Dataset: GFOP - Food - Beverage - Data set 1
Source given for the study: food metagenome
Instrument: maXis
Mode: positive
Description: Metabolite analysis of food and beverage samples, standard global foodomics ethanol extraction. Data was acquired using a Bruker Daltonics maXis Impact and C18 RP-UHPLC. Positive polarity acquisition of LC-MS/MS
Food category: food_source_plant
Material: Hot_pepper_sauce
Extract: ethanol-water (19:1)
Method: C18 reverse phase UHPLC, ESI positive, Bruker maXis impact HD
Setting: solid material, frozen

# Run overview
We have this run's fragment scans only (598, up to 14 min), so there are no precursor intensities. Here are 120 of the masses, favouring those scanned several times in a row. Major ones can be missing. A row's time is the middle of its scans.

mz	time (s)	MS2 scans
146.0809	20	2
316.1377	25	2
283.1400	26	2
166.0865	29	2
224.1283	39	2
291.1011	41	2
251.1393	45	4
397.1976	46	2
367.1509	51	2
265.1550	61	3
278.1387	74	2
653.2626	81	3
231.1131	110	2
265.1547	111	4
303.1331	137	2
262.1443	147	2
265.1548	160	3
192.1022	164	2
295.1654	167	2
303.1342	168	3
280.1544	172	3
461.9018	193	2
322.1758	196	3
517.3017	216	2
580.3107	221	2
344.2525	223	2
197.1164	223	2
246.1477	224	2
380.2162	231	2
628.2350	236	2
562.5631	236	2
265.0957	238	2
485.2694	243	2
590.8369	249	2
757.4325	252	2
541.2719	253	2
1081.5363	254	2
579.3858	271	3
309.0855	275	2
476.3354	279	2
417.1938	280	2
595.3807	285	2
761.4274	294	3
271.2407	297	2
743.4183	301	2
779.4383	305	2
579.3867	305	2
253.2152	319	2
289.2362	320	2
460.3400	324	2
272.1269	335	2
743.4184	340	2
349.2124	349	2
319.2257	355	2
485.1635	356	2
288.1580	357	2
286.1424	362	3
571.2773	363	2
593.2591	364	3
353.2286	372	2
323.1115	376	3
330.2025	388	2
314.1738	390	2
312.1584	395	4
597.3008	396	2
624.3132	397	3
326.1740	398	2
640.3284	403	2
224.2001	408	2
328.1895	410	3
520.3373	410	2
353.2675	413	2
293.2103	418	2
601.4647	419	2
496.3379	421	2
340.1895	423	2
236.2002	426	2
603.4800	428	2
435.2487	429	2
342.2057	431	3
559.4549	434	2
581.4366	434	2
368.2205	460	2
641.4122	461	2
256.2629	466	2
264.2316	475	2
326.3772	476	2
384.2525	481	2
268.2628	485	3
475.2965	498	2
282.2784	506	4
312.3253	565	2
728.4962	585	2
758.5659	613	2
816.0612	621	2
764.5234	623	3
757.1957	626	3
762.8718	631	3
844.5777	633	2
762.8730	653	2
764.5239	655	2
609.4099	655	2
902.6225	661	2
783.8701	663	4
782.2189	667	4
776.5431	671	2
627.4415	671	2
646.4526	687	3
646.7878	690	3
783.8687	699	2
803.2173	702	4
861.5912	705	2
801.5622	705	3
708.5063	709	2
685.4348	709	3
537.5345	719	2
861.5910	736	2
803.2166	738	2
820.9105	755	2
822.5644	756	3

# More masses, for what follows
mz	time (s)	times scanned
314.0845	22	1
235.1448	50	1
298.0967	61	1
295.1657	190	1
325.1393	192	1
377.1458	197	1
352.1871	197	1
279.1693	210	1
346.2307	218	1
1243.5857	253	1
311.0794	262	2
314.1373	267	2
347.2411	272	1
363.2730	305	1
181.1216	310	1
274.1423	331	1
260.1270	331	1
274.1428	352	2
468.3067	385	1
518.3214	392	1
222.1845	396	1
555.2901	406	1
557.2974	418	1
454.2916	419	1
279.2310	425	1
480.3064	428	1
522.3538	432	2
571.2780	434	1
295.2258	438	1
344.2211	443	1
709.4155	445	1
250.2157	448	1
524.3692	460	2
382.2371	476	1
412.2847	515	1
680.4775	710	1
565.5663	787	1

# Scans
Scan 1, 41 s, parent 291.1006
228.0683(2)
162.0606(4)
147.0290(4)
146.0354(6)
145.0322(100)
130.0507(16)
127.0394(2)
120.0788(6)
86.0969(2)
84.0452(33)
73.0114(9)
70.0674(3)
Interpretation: Glutamyl-S-allylcysteine, C11H18N2O5S, [M+H]+, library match (level 2). SMILES C=CCSCC(NC(=O)CCC(N)C(=O)O)C(=O)O Isomers are not excluded. Class: Organic acids and derivatives > Carboxylic acids and derivatives.
Annotated peaks:
  228.0683 C10H14NO3S+ (loss of CH5NO2)
  145.0322 C6H9O2S+ from *C(CSCC=C)C(=O)O
  73.0114 C3H5S+

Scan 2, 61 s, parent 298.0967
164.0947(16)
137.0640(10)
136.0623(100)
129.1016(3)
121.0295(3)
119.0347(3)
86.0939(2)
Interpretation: Likely 5'-methylthioadenosine, CSCC1OC(n2cnc3c(N)ncnc32)C(O)C1O (C11H15N5O3S, [M+H]+).
Annotated peaks:
  164.0947 C9H12N2O+•
  136.0623 C5H6N5+ protonated adenine
Possible structures for C11H15N5O3S [M+H]+ (probability):
  5'-methylthioadenosine, CSCC1OC(n2cnc3c(N)ncnc32)C(O)C1O, p=0.72
  none of these, p=0.28

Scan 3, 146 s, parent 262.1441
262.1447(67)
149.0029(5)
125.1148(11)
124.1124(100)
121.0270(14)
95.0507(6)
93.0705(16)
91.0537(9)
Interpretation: [M+H]+ of C15H19NO3; a weak lead is Cochlearine, CN1C2CCC1CC(OC(=O)c1cccc(O)c1)C2 or something close to it.
Annotated peaks:
  262.1447 precursor
  124.1124 C8H14N+
  93.0705 C7H9+
  91.0537 C7H7+
Possible structures for C15H19NO3 [M+H]+ (probability):
  Cochlearine, CN1C2CCC1CC(OC(=O)c1cccc(O)c1)C2, p=0.39
  O-(4-Hydroxybenzoyl)tropine, CN1C2CCC1CC(OC(=O)c1ccc(O)cc1)C2, p=0.30
  none of these, p=0.31

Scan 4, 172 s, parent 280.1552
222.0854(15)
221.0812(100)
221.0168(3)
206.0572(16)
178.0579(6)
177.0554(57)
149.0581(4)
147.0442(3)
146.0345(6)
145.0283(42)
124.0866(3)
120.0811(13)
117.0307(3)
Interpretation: Likely Feruloylcholine, COc1cc(C=CC(=O)OCC[N+](C)(C)C)ccc1O (C15H22NO4, [M]+). Class: Cinnamic acids and derivatives.
Annotated peaks:
  221.0812 C12H13O4+ from *CCOC(=O)C=Cc1ccc(O)c(OC)c1
  206.0572 C11H10O4+•
  145.0283 C9H5O2+
  120.0811 C8H10N+
Possible structures for C15H22NO4 [M]+ (probability):
  Feruloylcholine, COc1cc(C=CC(=O)OCC[N+](C)(C)C)ccc1O, p=0.77
  COc1ccc(C=CC(=O)OCC[N+](C)(C)C)cc1O, p=0.05
  none of these, p=0.18

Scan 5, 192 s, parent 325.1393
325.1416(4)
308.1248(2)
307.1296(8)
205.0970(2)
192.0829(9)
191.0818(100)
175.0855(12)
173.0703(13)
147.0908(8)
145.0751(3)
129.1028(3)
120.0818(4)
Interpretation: Likely Quinoxalinedione + 2Methyl +, Cc1cc2[nH]c(=O)c(=O)n(CC(O)C(O)C(O)CO)c2cc1C (C15H20N2O6, [M+H]+). Class: Diazanaphthalenes.
Annotated peaks:
  325.1416 precursor
  307.1296 C15H19N2O5+ (loss of H2O)
  191.0818 C10H11N2O2+ from *n1c(=O)c(=O)[nH]c2cc(C)c(C)cc21
  175.0855 C10H11N2O+
  173.0703 C10H9N2O+
  147.0908 C9H11N2+
Possible structures for C15H20N2O6 [M+H]+ (probability):
  Quinoxalinedione + 2Methyl +, Cc1cc2[nH]c(=O)c(=O)n(CC(O)C(O)C(O)CO)c2cc1C, p=0.78
  Cc1cc2[nH]c(=O)c(=O)[nH]c2c(CC(O)C(O)C(O)CO)c1C, p=0.05
  none of these, p=0.17

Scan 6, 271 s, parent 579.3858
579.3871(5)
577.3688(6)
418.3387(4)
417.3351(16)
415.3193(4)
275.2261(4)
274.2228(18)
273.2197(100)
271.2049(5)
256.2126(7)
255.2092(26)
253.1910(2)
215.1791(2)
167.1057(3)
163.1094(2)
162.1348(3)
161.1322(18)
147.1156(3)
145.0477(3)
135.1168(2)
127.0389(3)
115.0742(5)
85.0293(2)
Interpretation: Likely Timosaponin a1, CC1CCC2(OC1)OC1CC3C4CCC5CC(OC6OC(CO)C(O)C(O)C6O)CCC5(C)C4CCC3(C)C1C2C or a close isomer (C33H54O8, [M+H]+).
Annotated peaks:
  579.3871 precursor
  417.3351 C27H45O3+
  415.3193 C27H43O3+
  273.2197 C19H29O+
  271.2049 C19H27O+
  255.2092 C19H27+
  161.1322 C12H17+
  115.0742 C6H11O2+
Possible structures (probability):
  Timosaponin a1, CC1CCC2(OC1)OC1CC3C4CCC5CC(OC6OC(CO)C(O)C(O)C6O)CCC5(C)C4CCC3(C)C1C2C as [M+H]+, p=0.24
  Asparagoside B, CC(CCC1(O)OC2CC3C4CCC5CC(O)CCC5(C)C4CCC3(C)C2C1C)COC1OC(CO)C(O)C(O)C1O as [M+H-H2O]+, p=0.05
  CC1CCC2(OC1)OC1CC3C4CCC5CC(OC(O)C(O)=C(O)C(O)CCO)CCC5(C)C4CCC3(C)C1C2C as [M+H]+, p=0.03
  none of these, p=0.68

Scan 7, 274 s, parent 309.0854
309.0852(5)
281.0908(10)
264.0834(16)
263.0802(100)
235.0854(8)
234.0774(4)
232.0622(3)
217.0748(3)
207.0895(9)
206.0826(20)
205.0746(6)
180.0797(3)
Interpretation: Likely Flazin, O=C(O)c1cc2c([nH]c3ccccc32)c(-c2ccc(CO)o2)n1 (C17H12N2O4, [M+H]+). Class: Harmala alkaloids.
Annotated peaks:
  309.0852 precursor
  281.0908 C16H13N2O3+ (loss of CO)
  263.0802 C16H11N2O2+ (loss of CH2O2)
  235.0854 C15H11N2O+ (loss of C2H2O3)
  206.0826 C14H10N2+•
  205.0746 C14H9N2+
Possible structures for C17H12N2O4 [M+H]+ (probability):
  Flazin, O=C(O)c1cc2c([nH]c3ccccc32)c(-c2ccc(CO)o2)n1, p=0.81
  none of these, p=0.19

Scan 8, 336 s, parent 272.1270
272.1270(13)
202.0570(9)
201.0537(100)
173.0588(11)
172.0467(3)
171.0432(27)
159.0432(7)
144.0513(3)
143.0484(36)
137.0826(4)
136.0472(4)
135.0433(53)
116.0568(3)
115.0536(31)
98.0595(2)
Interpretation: [M+H]+ of Piperyline (C16H17NO3); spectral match. c1cc2c(cc1C=CC=CC(=O)N1CCCC1)OCO2. (Organoheterocyclic compounds > Benzodioxoles).
Annotated peaks:
  272.1270 precursor
  201.0537 C12H9O3+ from *C(=O)C=CC=Cc1ccc2c(c1)OCO2
  173.0588 C11H9O2+ from *C=CC=Cc1ccc2c(c1)OCO2
  171.0432 C11H7O2+
  159.0432 C10H7O2+
  143.0484 C10H7O+
  135.0433 C8H7O2+
  115.0536 C9H7+
  98.0595 C5H8NO+ from *C(=O)N1CCCC1

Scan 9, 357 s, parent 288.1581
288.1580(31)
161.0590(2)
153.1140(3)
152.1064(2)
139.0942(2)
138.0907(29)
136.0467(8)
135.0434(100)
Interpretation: [M+H]+ of Piperanine (C17H21NO3); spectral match. c1cc(CCC=CC(=O)N2CCCCC2)cc2c1OCO2 Stereochemistry is not determined. (Organoheterocyclic compounds > Benzodioxoles).
Annotated peaks:
  288.1580 precursor
  161.0590 C10H9O2+
  152.1064 C9H14NO+ from *CC=CC(=O)N1CCCCC1
  138.0907 C8H12NO+ from *C=CC(=O)N1CCCCC1
  135.0434 C8H7O2+ methylenedioxybenzyl or methoxybenzoyl

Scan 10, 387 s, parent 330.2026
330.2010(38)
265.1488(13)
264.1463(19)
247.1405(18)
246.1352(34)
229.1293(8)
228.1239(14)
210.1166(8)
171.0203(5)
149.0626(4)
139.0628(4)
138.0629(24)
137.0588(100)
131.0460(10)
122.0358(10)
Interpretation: Likely Dihydrocapsaicin, COc1cc(CNC(=O)CCCCCCC(C)C)ccc1O or a close isomer (C18H29NO3, [M+Na]+). Class: Phenols.
Annotated peaks:
  330.2010 precursor
  137.0588 C8H9O2+
  131.0460 C7H8NaO+
Possible structures for C18H29NO3 [M+Na]+ (probability):
  Dihydrocapsaicin, COc1cc(CNC(=O)CCCCCCC(C)C)ccc1O, p=0.29
  n-vanillyldecanamide, CCCCCCCCCC(=O)NCc1ccc(O)c(OC)c1, p=0.13
  N-[(4-hydroxy-3-methoxyphenyl)methyl]-7-methylnonanamide, CCC(C)CCCCCC(=O)NCc1ccc(O)c(OC)c1, p=0.04
  none of these, p=0.54

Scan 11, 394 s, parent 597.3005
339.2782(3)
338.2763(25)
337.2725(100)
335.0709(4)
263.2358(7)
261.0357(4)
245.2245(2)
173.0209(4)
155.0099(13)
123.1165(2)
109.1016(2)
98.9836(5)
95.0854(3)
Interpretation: Tentatively the lipid LPI 18:2 (C27H49O12P, [M+H]+).
Annotated peaks:
  337.2725 C21H37O3+
  335.0709 C9H20O11P+
  263.2358 C18H31O+
  261.0357 C6H14O9P+
  173.0209 C3H10O6P+
  155.0099 C3H8O5P+
  98.9836 H4O4P+

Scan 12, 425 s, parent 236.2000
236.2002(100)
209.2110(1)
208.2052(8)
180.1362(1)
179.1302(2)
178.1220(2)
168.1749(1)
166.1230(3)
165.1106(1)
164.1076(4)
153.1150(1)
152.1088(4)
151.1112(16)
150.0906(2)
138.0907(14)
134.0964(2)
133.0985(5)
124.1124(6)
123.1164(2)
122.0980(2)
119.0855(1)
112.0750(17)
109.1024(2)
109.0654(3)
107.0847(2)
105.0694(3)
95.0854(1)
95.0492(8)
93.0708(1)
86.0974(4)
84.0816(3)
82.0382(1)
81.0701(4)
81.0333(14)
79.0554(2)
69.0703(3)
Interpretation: Probably FA 10:2 amide of piperidine, C15H25NO, as [M+H]+.
Annotated peaks:
  236.2002 precursor
  208.2052 C14H26N+ (loss of CO)
  179.1302 C11H17NO+•
  178.1220 C11H16NO+ (loss of C4H10)
  168.1749 C11H22N+ (loss of C4H4O)
  166.1230 C10H16NO+ (loss of C5H10)
  151.1112 C10H15O+ (loss of C5H11N)
  150.0906 C9H12NO+ (loss of C6H14)
  138.0907 C8H12NO+ (loss of C7H14)
  134.0964 C9H12N+
  124.1124 C8H14N+
  123.1164 C9H15+
  119.0855 C9H11+
  112.0750 C6H10NO+
  109.0654 C7H9O+
  107.0847 C8H11+
  105.0694 C8H9+
  95.0854 C7H11+
  95.0492 C6H7O+
  81.0701 C6H9+
  81.0333 C5H5O+
  69.0703 C5H9+

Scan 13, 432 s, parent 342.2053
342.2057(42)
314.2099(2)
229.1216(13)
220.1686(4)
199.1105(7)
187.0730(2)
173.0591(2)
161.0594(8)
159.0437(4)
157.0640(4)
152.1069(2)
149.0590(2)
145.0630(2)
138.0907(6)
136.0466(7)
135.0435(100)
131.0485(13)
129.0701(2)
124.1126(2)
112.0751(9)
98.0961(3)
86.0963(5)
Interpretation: [M+H]+ of Pipernonaline (C21H27NO3); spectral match. C1CCN(C(=O)C=CCCCCC=Cc2ccc3c(c2)OCO3)CC1 Regioisomers cannot be ruled out by MS2. Compound class: Organoheterocyclic compounds > Benzodioxoles.
Annotated peaks:
  342.2057 precursor
  314.2099 C20H28NO2+ (loss of CO)
  229.1216 C15H17O2+ from *C=CCCCCC=Cc1ccc2c(c1)OCO2
  220.1686 C14H22NO+ from *C=CCCCCC=CC(=O)N1CCCCC1
  199.1105 C14H15O+
  173.0591 C11H9O2+
  161.0594 C10H9O2+ from *CC=Cc1ccc2c(c1)OCO2
  159.0437 C10H7O2+
  157.0640 C11H9O+
  152.1069 C9H14NO+ from *CC=CC(=O)N1CCCCC1
  149.0590 C9H9O2+ from *C=Cc1ccc2c(c1)OCO2
  138.0907 C8H12NO+ from *C=CC(=O)N1CCCCC1
  135.0435 C8H7O2+
  131.0485 C9H7O+
  129.0701 C10H9+
  124.1126 C8H14N+
  112.0751 C6H10NO+ from *C(=O)N1CCCCC1
  98.0961 C6H12N+
  86.0963 C5H12N+ from *N1CCCCC1

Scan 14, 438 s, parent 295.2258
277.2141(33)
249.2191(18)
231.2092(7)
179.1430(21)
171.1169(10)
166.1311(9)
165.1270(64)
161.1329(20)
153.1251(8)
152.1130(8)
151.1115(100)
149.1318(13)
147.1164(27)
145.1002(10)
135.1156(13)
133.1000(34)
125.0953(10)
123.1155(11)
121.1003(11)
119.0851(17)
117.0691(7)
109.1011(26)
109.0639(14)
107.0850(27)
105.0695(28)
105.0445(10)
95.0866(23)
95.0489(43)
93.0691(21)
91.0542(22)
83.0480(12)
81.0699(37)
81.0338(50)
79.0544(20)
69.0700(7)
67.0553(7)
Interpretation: Probably FA 18:3;O, C18H30O3, as [M+H]+.
Annotated peaks:
  277.2141 C18H29O2+ (loss of H2O)
  231.2092 C17H27+ (loss of CH2O2 + H2O)
  179.1430 C12H19O+
  165.1270 C11H17O+
  161.1329 C12H17+
  151.1115 C10H15O+
  149.1318 C11H17+
  147.1164 C11H15+
  145.1002 C11H13+
  135.1156 C10H15+
  133.1000 C10H13+
  125.0953 C8H13O+
  123.1155 C9H15+
  121.1003 C9H13+
  119.0851 C9H11+
  117.0691 C9H9+
  109.1011 C8H13+
  109.0639 C7H9O+
  107.0850 C8H11+
  105.0695 C8H9+
  95.0489 C6H7O+
  93.0691 C7H9+
  91.0542 C7H7+
  83.0480 C5H7O+
  81.0699 C6H9+
  81.0338 C5H5O+
  79.0544 C6H7+
  69.0700 C5H9+

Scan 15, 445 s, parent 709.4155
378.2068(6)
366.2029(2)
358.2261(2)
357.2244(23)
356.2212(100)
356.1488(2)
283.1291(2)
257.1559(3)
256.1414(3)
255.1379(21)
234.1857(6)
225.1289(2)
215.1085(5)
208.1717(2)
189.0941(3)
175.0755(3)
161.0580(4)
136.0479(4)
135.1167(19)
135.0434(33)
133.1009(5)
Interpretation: Likely Piperolein B, O=C(CCCCCCC=Cc1ccc2c(c1)OCO2)N1CCCCC1 (C21H29NO3, [2M+Na]+). Class: Benzodioxoles. Another ion of the same compound would help confirm this.
Annotated peaks:
  378.2068 C24H28NO3+
  356.2212 C22H30NO3+
  255.1379 C17H19O2+
  234.1857 C15H24NO+
  135.1167 C10H15+
  135.0434 C8H7O2+
  133.1009 C10H13+

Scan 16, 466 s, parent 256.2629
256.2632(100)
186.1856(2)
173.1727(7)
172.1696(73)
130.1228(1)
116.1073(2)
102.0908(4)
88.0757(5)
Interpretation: [M+H]+ of C16H33NO; best candidate, uncertain: N-hexyldecanamide, CCCCCCCCCC(=O)NCCCCCC. Class: Fatty Acyls.
Annotated peaks:
  256.2632 precursor
  172.1696 C10H22NO+ (loss of C6H12)
  102.0908 C5H12NO+
  88.0757 C4H10NO+
Possible structures for C16H33NO [M+H]+ (probability):
  N-hexyldecanamide, CCCCCCCCCC(=O)NCCCCCC, p=0.70
  none of these, p=0.30

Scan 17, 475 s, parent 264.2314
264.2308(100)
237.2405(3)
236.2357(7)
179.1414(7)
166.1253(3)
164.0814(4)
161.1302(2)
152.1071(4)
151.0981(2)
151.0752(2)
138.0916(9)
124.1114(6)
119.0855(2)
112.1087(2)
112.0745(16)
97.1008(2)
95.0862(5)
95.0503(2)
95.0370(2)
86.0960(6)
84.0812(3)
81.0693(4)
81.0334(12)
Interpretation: Tentatively the lipid FA 12:2 amide of piperidine (C17H29NO, [M+H]+).
Annotated peaks:
  264.2308 precursor
  236.2357 C16H30N+ (loss of CO)
  152.1071 C9H14NO+
  151.0981 C9H13NO+•
  138.0916 C8H12NO+
  124.1114 C8H14N+
  119.0855 C9H11+
  112.0745 C6H10NO+
  97.1008 C7H13+
  95.0862 C7H11+
  95.0370 C5H5NO+•
  86.0960 C5H12N+
  84.0812 C5H10N+
  81.0693 C6H9+
  81.0334 C5H5O+

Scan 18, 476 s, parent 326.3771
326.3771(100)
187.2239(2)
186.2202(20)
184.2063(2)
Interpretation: [M]+ of C22H48N: Didecyl-dimethylammonium, CCCCCCCCCC[N+](C)(C)CCCCCCCCCC, or an isomer much like it. Class: Organonitrogen compounds.
Annotated peaks:
  326.3771 precursor
  186.2202 C12H28N+
  184.2063 C12H26N+

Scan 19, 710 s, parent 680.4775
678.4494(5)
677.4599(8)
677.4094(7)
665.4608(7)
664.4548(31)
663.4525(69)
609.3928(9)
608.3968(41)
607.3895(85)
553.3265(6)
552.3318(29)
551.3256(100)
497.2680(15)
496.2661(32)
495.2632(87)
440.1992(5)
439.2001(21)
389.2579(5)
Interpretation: Likely Tris(2,4-di-tert-butylphenyl)phosphate, CC(C)(C)c1ccc(OP(=O)(Oc2ccc(C(C)(C)C)cc2C(C)(C)C)Oc2ccc(C(C)(C)C)cc2C(C)(C)C)c(C(C)(C)C)c1 (C42H63O4P, [M+NH4]+). Class: Organic phosphoric acids and derivatives.
Annotated peaks:
  663.4525 C42H64O4P+ (loss of NH3)
  608.3968 C38H57O4P+•
  607.3895 C38H56O4P+ (loss of C4H11N)
  551.3256 C34H48O4P+
  495.2632 C30H40O4P+
  440.1992 C25H31NO4P+
  439.2001 C26H32O4P+
Possible structures for C42H63O4P [M+NH4]+ (probability):
  Tris(2,4-di-tert-butylphenyl)phosphate, CC(C)(C)c1ccc(OP(=O)(Oc2ccc(C(C)(C)C)cc2C(C)(C)C)Oc2ccc(C(C)(C)C)cc2C(C)(C)C)c(C(C)(C)C)c1, p=0.80
  none of these, p=0.20

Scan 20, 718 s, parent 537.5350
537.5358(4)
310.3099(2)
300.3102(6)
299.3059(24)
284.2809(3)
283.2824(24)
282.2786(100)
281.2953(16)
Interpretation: [M+H]+ of C34H68N2O2; a weak lead is N-[2-(hexadecanoylamino)ethyl]hexadecanamide, CCCCCCCCCCCCCCCC(=O)NCCNC(=O)CCCCCCCCCCCCCCC or something close to it. Class: Fatty Acyls.
Annotated peaks:
  537.5358 precursor
  299.3059 C18H39N2O+
  282.2786 C18H36NO+
  281.2953 C18H37N2+

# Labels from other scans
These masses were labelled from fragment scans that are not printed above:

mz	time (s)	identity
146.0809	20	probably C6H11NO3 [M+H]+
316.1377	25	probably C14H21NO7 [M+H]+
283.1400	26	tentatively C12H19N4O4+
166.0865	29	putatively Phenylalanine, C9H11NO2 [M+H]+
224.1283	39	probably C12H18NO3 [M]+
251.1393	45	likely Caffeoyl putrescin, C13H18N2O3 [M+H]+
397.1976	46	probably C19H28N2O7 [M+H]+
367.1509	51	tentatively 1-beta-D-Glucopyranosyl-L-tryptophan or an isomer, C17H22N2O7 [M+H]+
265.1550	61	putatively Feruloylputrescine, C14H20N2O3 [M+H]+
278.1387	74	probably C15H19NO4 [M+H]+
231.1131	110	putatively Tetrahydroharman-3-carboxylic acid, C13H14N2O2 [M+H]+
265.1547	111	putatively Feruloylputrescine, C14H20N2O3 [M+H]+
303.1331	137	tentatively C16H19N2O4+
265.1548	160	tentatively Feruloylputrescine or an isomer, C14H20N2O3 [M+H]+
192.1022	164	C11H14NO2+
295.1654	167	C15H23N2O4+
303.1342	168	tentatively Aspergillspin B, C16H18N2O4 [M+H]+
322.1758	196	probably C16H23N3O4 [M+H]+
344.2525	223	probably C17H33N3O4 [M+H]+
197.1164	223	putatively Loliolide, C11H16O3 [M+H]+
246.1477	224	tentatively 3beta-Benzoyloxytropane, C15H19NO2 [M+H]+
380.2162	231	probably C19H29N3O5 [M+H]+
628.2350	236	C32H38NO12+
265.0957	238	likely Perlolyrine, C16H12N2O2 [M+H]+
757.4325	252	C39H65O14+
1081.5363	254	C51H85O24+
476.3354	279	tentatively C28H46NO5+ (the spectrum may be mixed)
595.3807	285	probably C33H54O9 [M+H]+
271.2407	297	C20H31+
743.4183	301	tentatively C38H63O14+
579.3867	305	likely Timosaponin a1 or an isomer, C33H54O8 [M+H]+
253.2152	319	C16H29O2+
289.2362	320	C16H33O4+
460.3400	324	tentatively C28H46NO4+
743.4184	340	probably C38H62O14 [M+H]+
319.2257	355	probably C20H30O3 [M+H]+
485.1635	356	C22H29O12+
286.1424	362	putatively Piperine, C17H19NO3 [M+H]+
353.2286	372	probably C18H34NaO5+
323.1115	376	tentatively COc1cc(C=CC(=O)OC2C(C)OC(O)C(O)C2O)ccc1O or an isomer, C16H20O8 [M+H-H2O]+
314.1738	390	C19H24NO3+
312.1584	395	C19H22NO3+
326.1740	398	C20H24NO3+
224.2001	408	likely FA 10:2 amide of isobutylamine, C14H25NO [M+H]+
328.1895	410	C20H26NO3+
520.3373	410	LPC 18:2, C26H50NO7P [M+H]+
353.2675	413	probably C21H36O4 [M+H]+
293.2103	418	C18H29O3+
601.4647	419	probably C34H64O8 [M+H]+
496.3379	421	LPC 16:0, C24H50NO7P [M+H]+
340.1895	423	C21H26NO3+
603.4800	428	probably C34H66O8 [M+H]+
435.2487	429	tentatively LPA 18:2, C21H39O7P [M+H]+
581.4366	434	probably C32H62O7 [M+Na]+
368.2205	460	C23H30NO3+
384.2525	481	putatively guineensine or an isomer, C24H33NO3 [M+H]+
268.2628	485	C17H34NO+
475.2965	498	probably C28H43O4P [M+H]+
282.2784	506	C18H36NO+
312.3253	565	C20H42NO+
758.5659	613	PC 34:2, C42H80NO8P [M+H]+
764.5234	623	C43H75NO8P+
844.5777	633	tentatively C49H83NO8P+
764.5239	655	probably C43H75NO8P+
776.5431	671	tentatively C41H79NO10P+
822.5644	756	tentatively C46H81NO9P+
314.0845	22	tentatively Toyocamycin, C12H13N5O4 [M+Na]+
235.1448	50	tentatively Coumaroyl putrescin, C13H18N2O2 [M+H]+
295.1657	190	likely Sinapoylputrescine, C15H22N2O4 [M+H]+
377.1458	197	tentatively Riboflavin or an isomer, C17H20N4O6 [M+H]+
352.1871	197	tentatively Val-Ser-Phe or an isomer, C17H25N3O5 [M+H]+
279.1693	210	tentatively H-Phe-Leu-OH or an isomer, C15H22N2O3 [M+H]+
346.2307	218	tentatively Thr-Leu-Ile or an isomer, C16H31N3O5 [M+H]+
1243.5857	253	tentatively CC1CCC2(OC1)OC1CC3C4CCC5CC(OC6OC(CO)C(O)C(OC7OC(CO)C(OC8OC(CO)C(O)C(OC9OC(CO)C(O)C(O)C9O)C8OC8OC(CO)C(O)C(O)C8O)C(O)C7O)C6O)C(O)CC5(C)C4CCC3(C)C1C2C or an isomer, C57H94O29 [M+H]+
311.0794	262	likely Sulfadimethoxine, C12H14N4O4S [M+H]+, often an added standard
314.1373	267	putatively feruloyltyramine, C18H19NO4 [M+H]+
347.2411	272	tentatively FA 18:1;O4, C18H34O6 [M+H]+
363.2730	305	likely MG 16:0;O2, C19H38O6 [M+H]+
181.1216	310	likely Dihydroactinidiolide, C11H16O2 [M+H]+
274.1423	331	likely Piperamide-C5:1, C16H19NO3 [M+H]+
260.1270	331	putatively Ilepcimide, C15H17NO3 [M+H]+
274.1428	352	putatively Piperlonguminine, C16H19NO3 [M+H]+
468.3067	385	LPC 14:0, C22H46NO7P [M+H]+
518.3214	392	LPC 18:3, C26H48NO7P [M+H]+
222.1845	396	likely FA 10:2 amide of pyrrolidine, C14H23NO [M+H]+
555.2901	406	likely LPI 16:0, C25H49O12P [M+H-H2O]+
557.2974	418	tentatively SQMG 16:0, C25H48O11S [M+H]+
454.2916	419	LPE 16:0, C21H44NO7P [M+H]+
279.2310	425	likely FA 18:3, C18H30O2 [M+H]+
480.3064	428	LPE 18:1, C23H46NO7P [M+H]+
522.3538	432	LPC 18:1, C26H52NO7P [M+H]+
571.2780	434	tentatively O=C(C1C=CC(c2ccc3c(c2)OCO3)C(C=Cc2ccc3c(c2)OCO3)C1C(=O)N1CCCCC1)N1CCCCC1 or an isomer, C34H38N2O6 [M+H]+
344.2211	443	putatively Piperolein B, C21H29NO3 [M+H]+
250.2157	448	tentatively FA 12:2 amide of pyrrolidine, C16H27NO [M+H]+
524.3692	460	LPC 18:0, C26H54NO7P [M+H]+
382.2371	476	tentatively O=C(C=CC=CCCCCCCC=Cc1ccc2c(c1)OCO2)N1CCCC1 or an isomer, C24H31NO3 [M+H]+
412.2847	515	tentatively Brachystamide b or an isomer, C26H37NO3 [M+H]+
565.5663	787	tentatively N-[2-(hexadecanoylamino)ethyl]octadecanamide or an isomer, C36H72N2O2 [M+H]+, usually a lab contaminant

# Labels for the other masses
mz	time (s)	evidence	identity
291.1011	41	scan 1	putatively Glutamyl-S-allylcysteine, C11H18N2O5S [M+H]+
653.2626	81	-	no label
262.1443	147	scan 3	tentatively Cochlearine or an isomer, C15H19NO3 [M+H]+
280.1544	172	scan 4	likely Feruloylcholine, C15H22NO4 [M]+
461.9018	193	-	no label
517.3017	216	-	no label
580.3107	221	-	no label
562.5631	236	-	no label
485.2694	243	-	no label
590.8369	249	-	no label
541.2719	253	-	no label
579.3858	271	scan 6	likely Timosaponin a1 or an isomer, C33H54O8 [M+H]+
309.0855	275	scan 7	likely Flazin, C17H12N2O4 [M+H]+
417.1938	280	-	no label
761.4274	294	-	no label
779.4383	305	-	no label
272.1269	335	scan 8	putatively Piperyline, C16H17NO3 [M+H]+
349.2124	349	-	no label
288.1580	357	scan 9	putatively Piperanine, C17H21NO3 [M+H]+
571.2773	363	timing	probably [2M+H]+ of the molecule that gives 286.1424 (putatively Piperine)
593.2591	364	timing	probably [2M+Na]+ of the molecule that gives 286.1424 (putatively Piperine)
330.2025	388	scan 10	likely Dihydrocapsaicin or an isomer, C18H29NO3 [M+Na]+
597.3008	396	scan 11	tentatively LPI 18:2, C27H49O12P [M+H]+
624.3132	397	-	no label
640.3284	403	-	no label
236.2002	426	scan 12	likely FA 10:2 amide of piperidine, C15H25NO [M+H]+
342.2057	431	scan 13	putatively Pipernonaline, C21H27NO3 [M+H]+
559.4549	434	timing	probably [M+H]+ of the molecule that gives 581.4366 (C32H62O7)
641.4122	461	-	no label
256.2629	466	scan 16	tentatively N-hexyldecanamide, C16H33NO [M+H]+
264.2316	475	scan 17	tentatively FA 12:2 amide of piperidine, C17H29NO [M+H]+
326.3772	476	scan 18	Didecyl-dimethylammonium or an isomer, C22H48N [M]+, usually a lab contaminant
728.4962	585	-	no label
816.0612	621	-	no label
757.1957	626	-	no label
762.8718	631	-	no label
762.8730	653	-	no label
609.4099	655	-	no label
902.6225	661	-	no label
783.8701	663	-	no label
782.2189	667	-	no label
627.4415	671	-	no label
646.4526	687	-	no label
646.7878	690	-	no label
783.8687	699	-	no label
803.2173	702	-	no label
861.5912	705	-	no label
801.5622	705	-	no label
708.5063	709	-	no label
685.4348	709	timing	probably [M+Na]+ of the molecule that gives 680.4775 (likely Tris(2,4-di-tert-butylphenyl)phosphate), usually a lab contaminant
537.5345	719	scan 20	tentatively N-[2-(hexadecanoylamino)ethyl]hexadecanamide or an isomer, C34H68N2O2 [M+H]+, usually a lab contaminant
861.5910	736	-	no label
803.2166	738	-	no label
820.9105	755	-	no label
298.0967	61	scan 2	likely 5'-methylthioadenosine, C11H15N5O3S [M+H]+
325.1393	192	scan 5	likely Quinoxalinedione + 2Methyl +, C15H20N2O6 [M+H]+
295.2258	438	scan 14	likely FA 18:3;O, C18H30O3 [M+H]+
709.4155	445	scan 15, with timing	probably [2M+Na]+ of the molecule that gives 344.2211 (putatively Piperolein B)
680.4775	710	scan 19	likely Tris(2,4-di-tert-butylphenyl)phosphate, C42H63O4P [M+NH4]+, usually a lab contaminant

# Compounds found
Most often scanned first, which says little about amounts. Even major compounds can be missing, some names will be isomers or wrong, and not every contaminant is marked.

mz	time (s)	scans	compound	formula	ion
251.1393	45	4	likely Caffeoyl putrescin	C13H18N2O3	[M+H]+
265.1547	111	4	putatively Feruloylputrescine	C14H20N2O3	[M+H]+
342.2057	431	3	putatively Pipernonaline	C21H27NO3	[M+H]+
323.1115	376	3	tentatively COc1cc(C=CC(=O)OC2C(C)OC(O)C(O)C2O)ccc1O or an isomer	C16H20O8	[M+H-H2O]+
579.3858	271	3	likely Timosaponin a1 or an isomer	C33H54O8	[M+H]+
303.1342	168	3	tentatively Aspergillspin B	C16H18N2O4	[M+H]+
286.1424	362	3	putatively Piperine	C17H19NO3	[M+H]+
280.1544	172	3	likely Feruloylcholine	C15H22NO4	[M]+
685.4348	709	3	likely Tris(2,4-di-tert-butylphenyl)phosphate, usually a lab contaminant	C42H63O4P	probably [M+Na]+
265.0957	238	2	likely Perlolyrine	C16H12N2O2	[M+H]+
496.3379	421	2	LPC 16:0	C24H50NO7P	[M+H]+
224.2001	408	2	likely FA 10:2 amide of isobutylamine	C14H25NO	[M+H]+
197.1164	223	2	putatively Loliolide	C11H16O3	[M+H]+
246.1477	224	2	tentatively 3beta-Benzoyloxytropane	C15H19NO2	[M+H]+
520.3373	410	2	LPC 18:2	C26H50NO7P	[M+H]+
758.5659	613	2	PC 34:2	C42H80NO8P	[M+H]+
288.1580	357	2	putatively Piperanine	C17H21NO3	[M+H]+
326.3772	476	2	Didecyl-dimethylammonium or an isomer, usually a lab contaminant	C22H48N	[M]+
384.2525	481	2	putatively guineensine or an isomer	C24H33NO3	[M+H]+
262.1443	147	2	tentatively Cochlearine or an isomer	C15H19NO3	[M+H]+
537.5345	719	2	tentatively N-[2-(hexadecanoylamino)ethyl]hexadecanamide or an isomer, usually a lab contaminant	C34H68N2O2	[M+H]+
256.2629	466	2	tentatively N-hexyldecanamide	C16H33NO	[M+H]+
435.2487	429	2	tentatively LPA 18:2	C21H39O7P	[M+H]+
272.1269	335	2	putatively Piperyline	C16H17NO3	[M+H]+
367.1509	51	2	tentatively 1-beta-D-Glucopyranosyl-L-tryptophan or an isomer	C17H22N2O7	[M+H]+
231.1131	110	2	putatively Tetrahydroharman-3-carboxylic acid	C13H14N2O2	[M+H]+
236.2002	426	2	likely FA 10:2 amide of piperidine	C15H25NO	[M+H]+
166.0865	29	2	putatively Phenylalanine	C9H11NO2	[M+H]+
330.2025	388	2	likely Dihydrocapsaicin or an isomer	C18H29NO3	[M+Na]+
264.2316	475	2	tentatively FA 12:2 amide of piperidine	C17H29NO	[M+H]+
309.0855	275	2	likely Flazin	C17H12N2O4	[M+H]+
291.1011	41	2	putatively Glutamyl-S-allylcysteine	C11H18N2O5S	[M+H]+
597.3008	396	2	tentatively LPI 18:2	C27H49O12P	[M+H]+
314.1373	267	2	putatively feruloyltyramine	C18H19NO4	[M+H]+
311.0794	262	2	likely Sulfadimethoxine, often an added standard	C12H14N4O4S	[M+H]+
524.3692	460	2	LPC 18:0	C26H54NO7P	[M+H]+
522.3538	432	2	LPC 18:1	C26H52NO7P	[M+H]+
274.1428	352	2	putatively Piperlonguminine	C16H19NO3	[M+H]+
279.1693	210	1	tentatively H-Phe-Leu-OH or an isomer	C15H22N2O3	[M+H]+
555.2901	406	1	likely LPI 16:0	C25H49O12P	[M+H-H2O]+
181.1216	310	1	likely Dihydroactinidiolide	C11H16O2	[M+H]+
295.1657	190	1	likely Sinapoylputrescine	C15H22N2O4	[M+H]+
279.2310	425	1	likely FA 18:3	C18H30O2	[M+H]+
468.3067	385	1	LPC 14:0	C22H46NO7P	[M+H]+
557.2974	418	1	tentatively SQMG 16:0	C25H48O11S	[M+H]+
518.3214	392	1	LPC 18:3	C26H48NO7P	[M+H]+
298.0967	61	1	likely 5'-methylthioadenosine	C11H15N5O3S	[M+H]+
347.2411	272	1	tentatively FA 18:1;O4	C18H34O6	[M+H]+
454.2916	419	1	LPE 16:0	C21H44NO7P	[M+H]+
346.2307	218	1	tentatively Thr-Leu-Ile or an isomer	C16H31N3O5	[M+H]+
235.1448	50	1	tentatively Coumaroyl putrescin	C13H18N2O2	[M+H]+
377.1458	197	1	tentatively Riboflavin or an isomer	C17H20N4O6	[M+H]+
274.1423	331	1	likely Piperamide-C5:1	C16H19NO3	[M+H]+
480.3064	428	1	LPE 18:1	C23H46NO7P	[M+H]+
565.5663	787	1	tentatively N-[2-(hexadecanoylamino)ethyl]octadecanamide or an isomer, usually a lab contaminant	C36H72N2O2	[M+H]+
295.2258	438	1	likely FA 18:3;O	C18H30O3	[M+H]+
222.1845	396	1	likely FA 10:2 amide of pyrrolidine	C14H23NO	[M+H]+
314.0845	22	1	tentatively Toyocamycin	C12H13N5O4	[M+Na]+
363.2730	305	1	likely MG 16:0;O2	C19H38O6	[M+H]+
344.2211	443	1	putatively Piperolein B	C21H29NO3	[M+H]+
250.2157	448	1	tentatively FA 12:2 amide of pyrrolidine	C16H27NO	[M+H]+
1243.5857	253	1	tentatively CC1CCC2(OC1)OC1CC3C4CCC5CC(OC6OC(CO)C(O)C(OC7OC(CO)C(OC8OC(CO)C(O)C(OC9OC(CO)C(O)C(O)C9O)C8OC8OC(CO)C(O)C(O)C8O)C(O)C7O)C6O)C(O)CC5(C)C4CCC3(C)C1C2C or an isomer	C57H94O29	[M+H]+
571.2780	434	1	tentatively O=C(C1C=CC(c2ccc3c(c2)OCO3)C(C=Cc2ccc3c(c2)OCO3)C1C(=O)N1CCCCC1)N1CCCCC1 or an isomer	C34H38N2O6	[M+H]+
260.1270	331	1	putatively Ilepcimide	C15H17NO3	[M+H]+
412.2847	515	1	tentatively Brachystamide b or an isomer	C26H37NO3	[M+H]+
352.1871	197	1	tentatively Val-Ser-Phe or an isomer	C17H25N3O5	[M+H]+
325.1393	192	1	likely Quinoxalinedione + 2Methyl +	C15H20N2O6	[M+H]+
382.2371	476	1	tentatively O=C(C=CC=CCCCCCCC=Cc1ccc2c(c1)OCO2)N1CCCC1 or an isomer	C24H31NO3	[M+H]+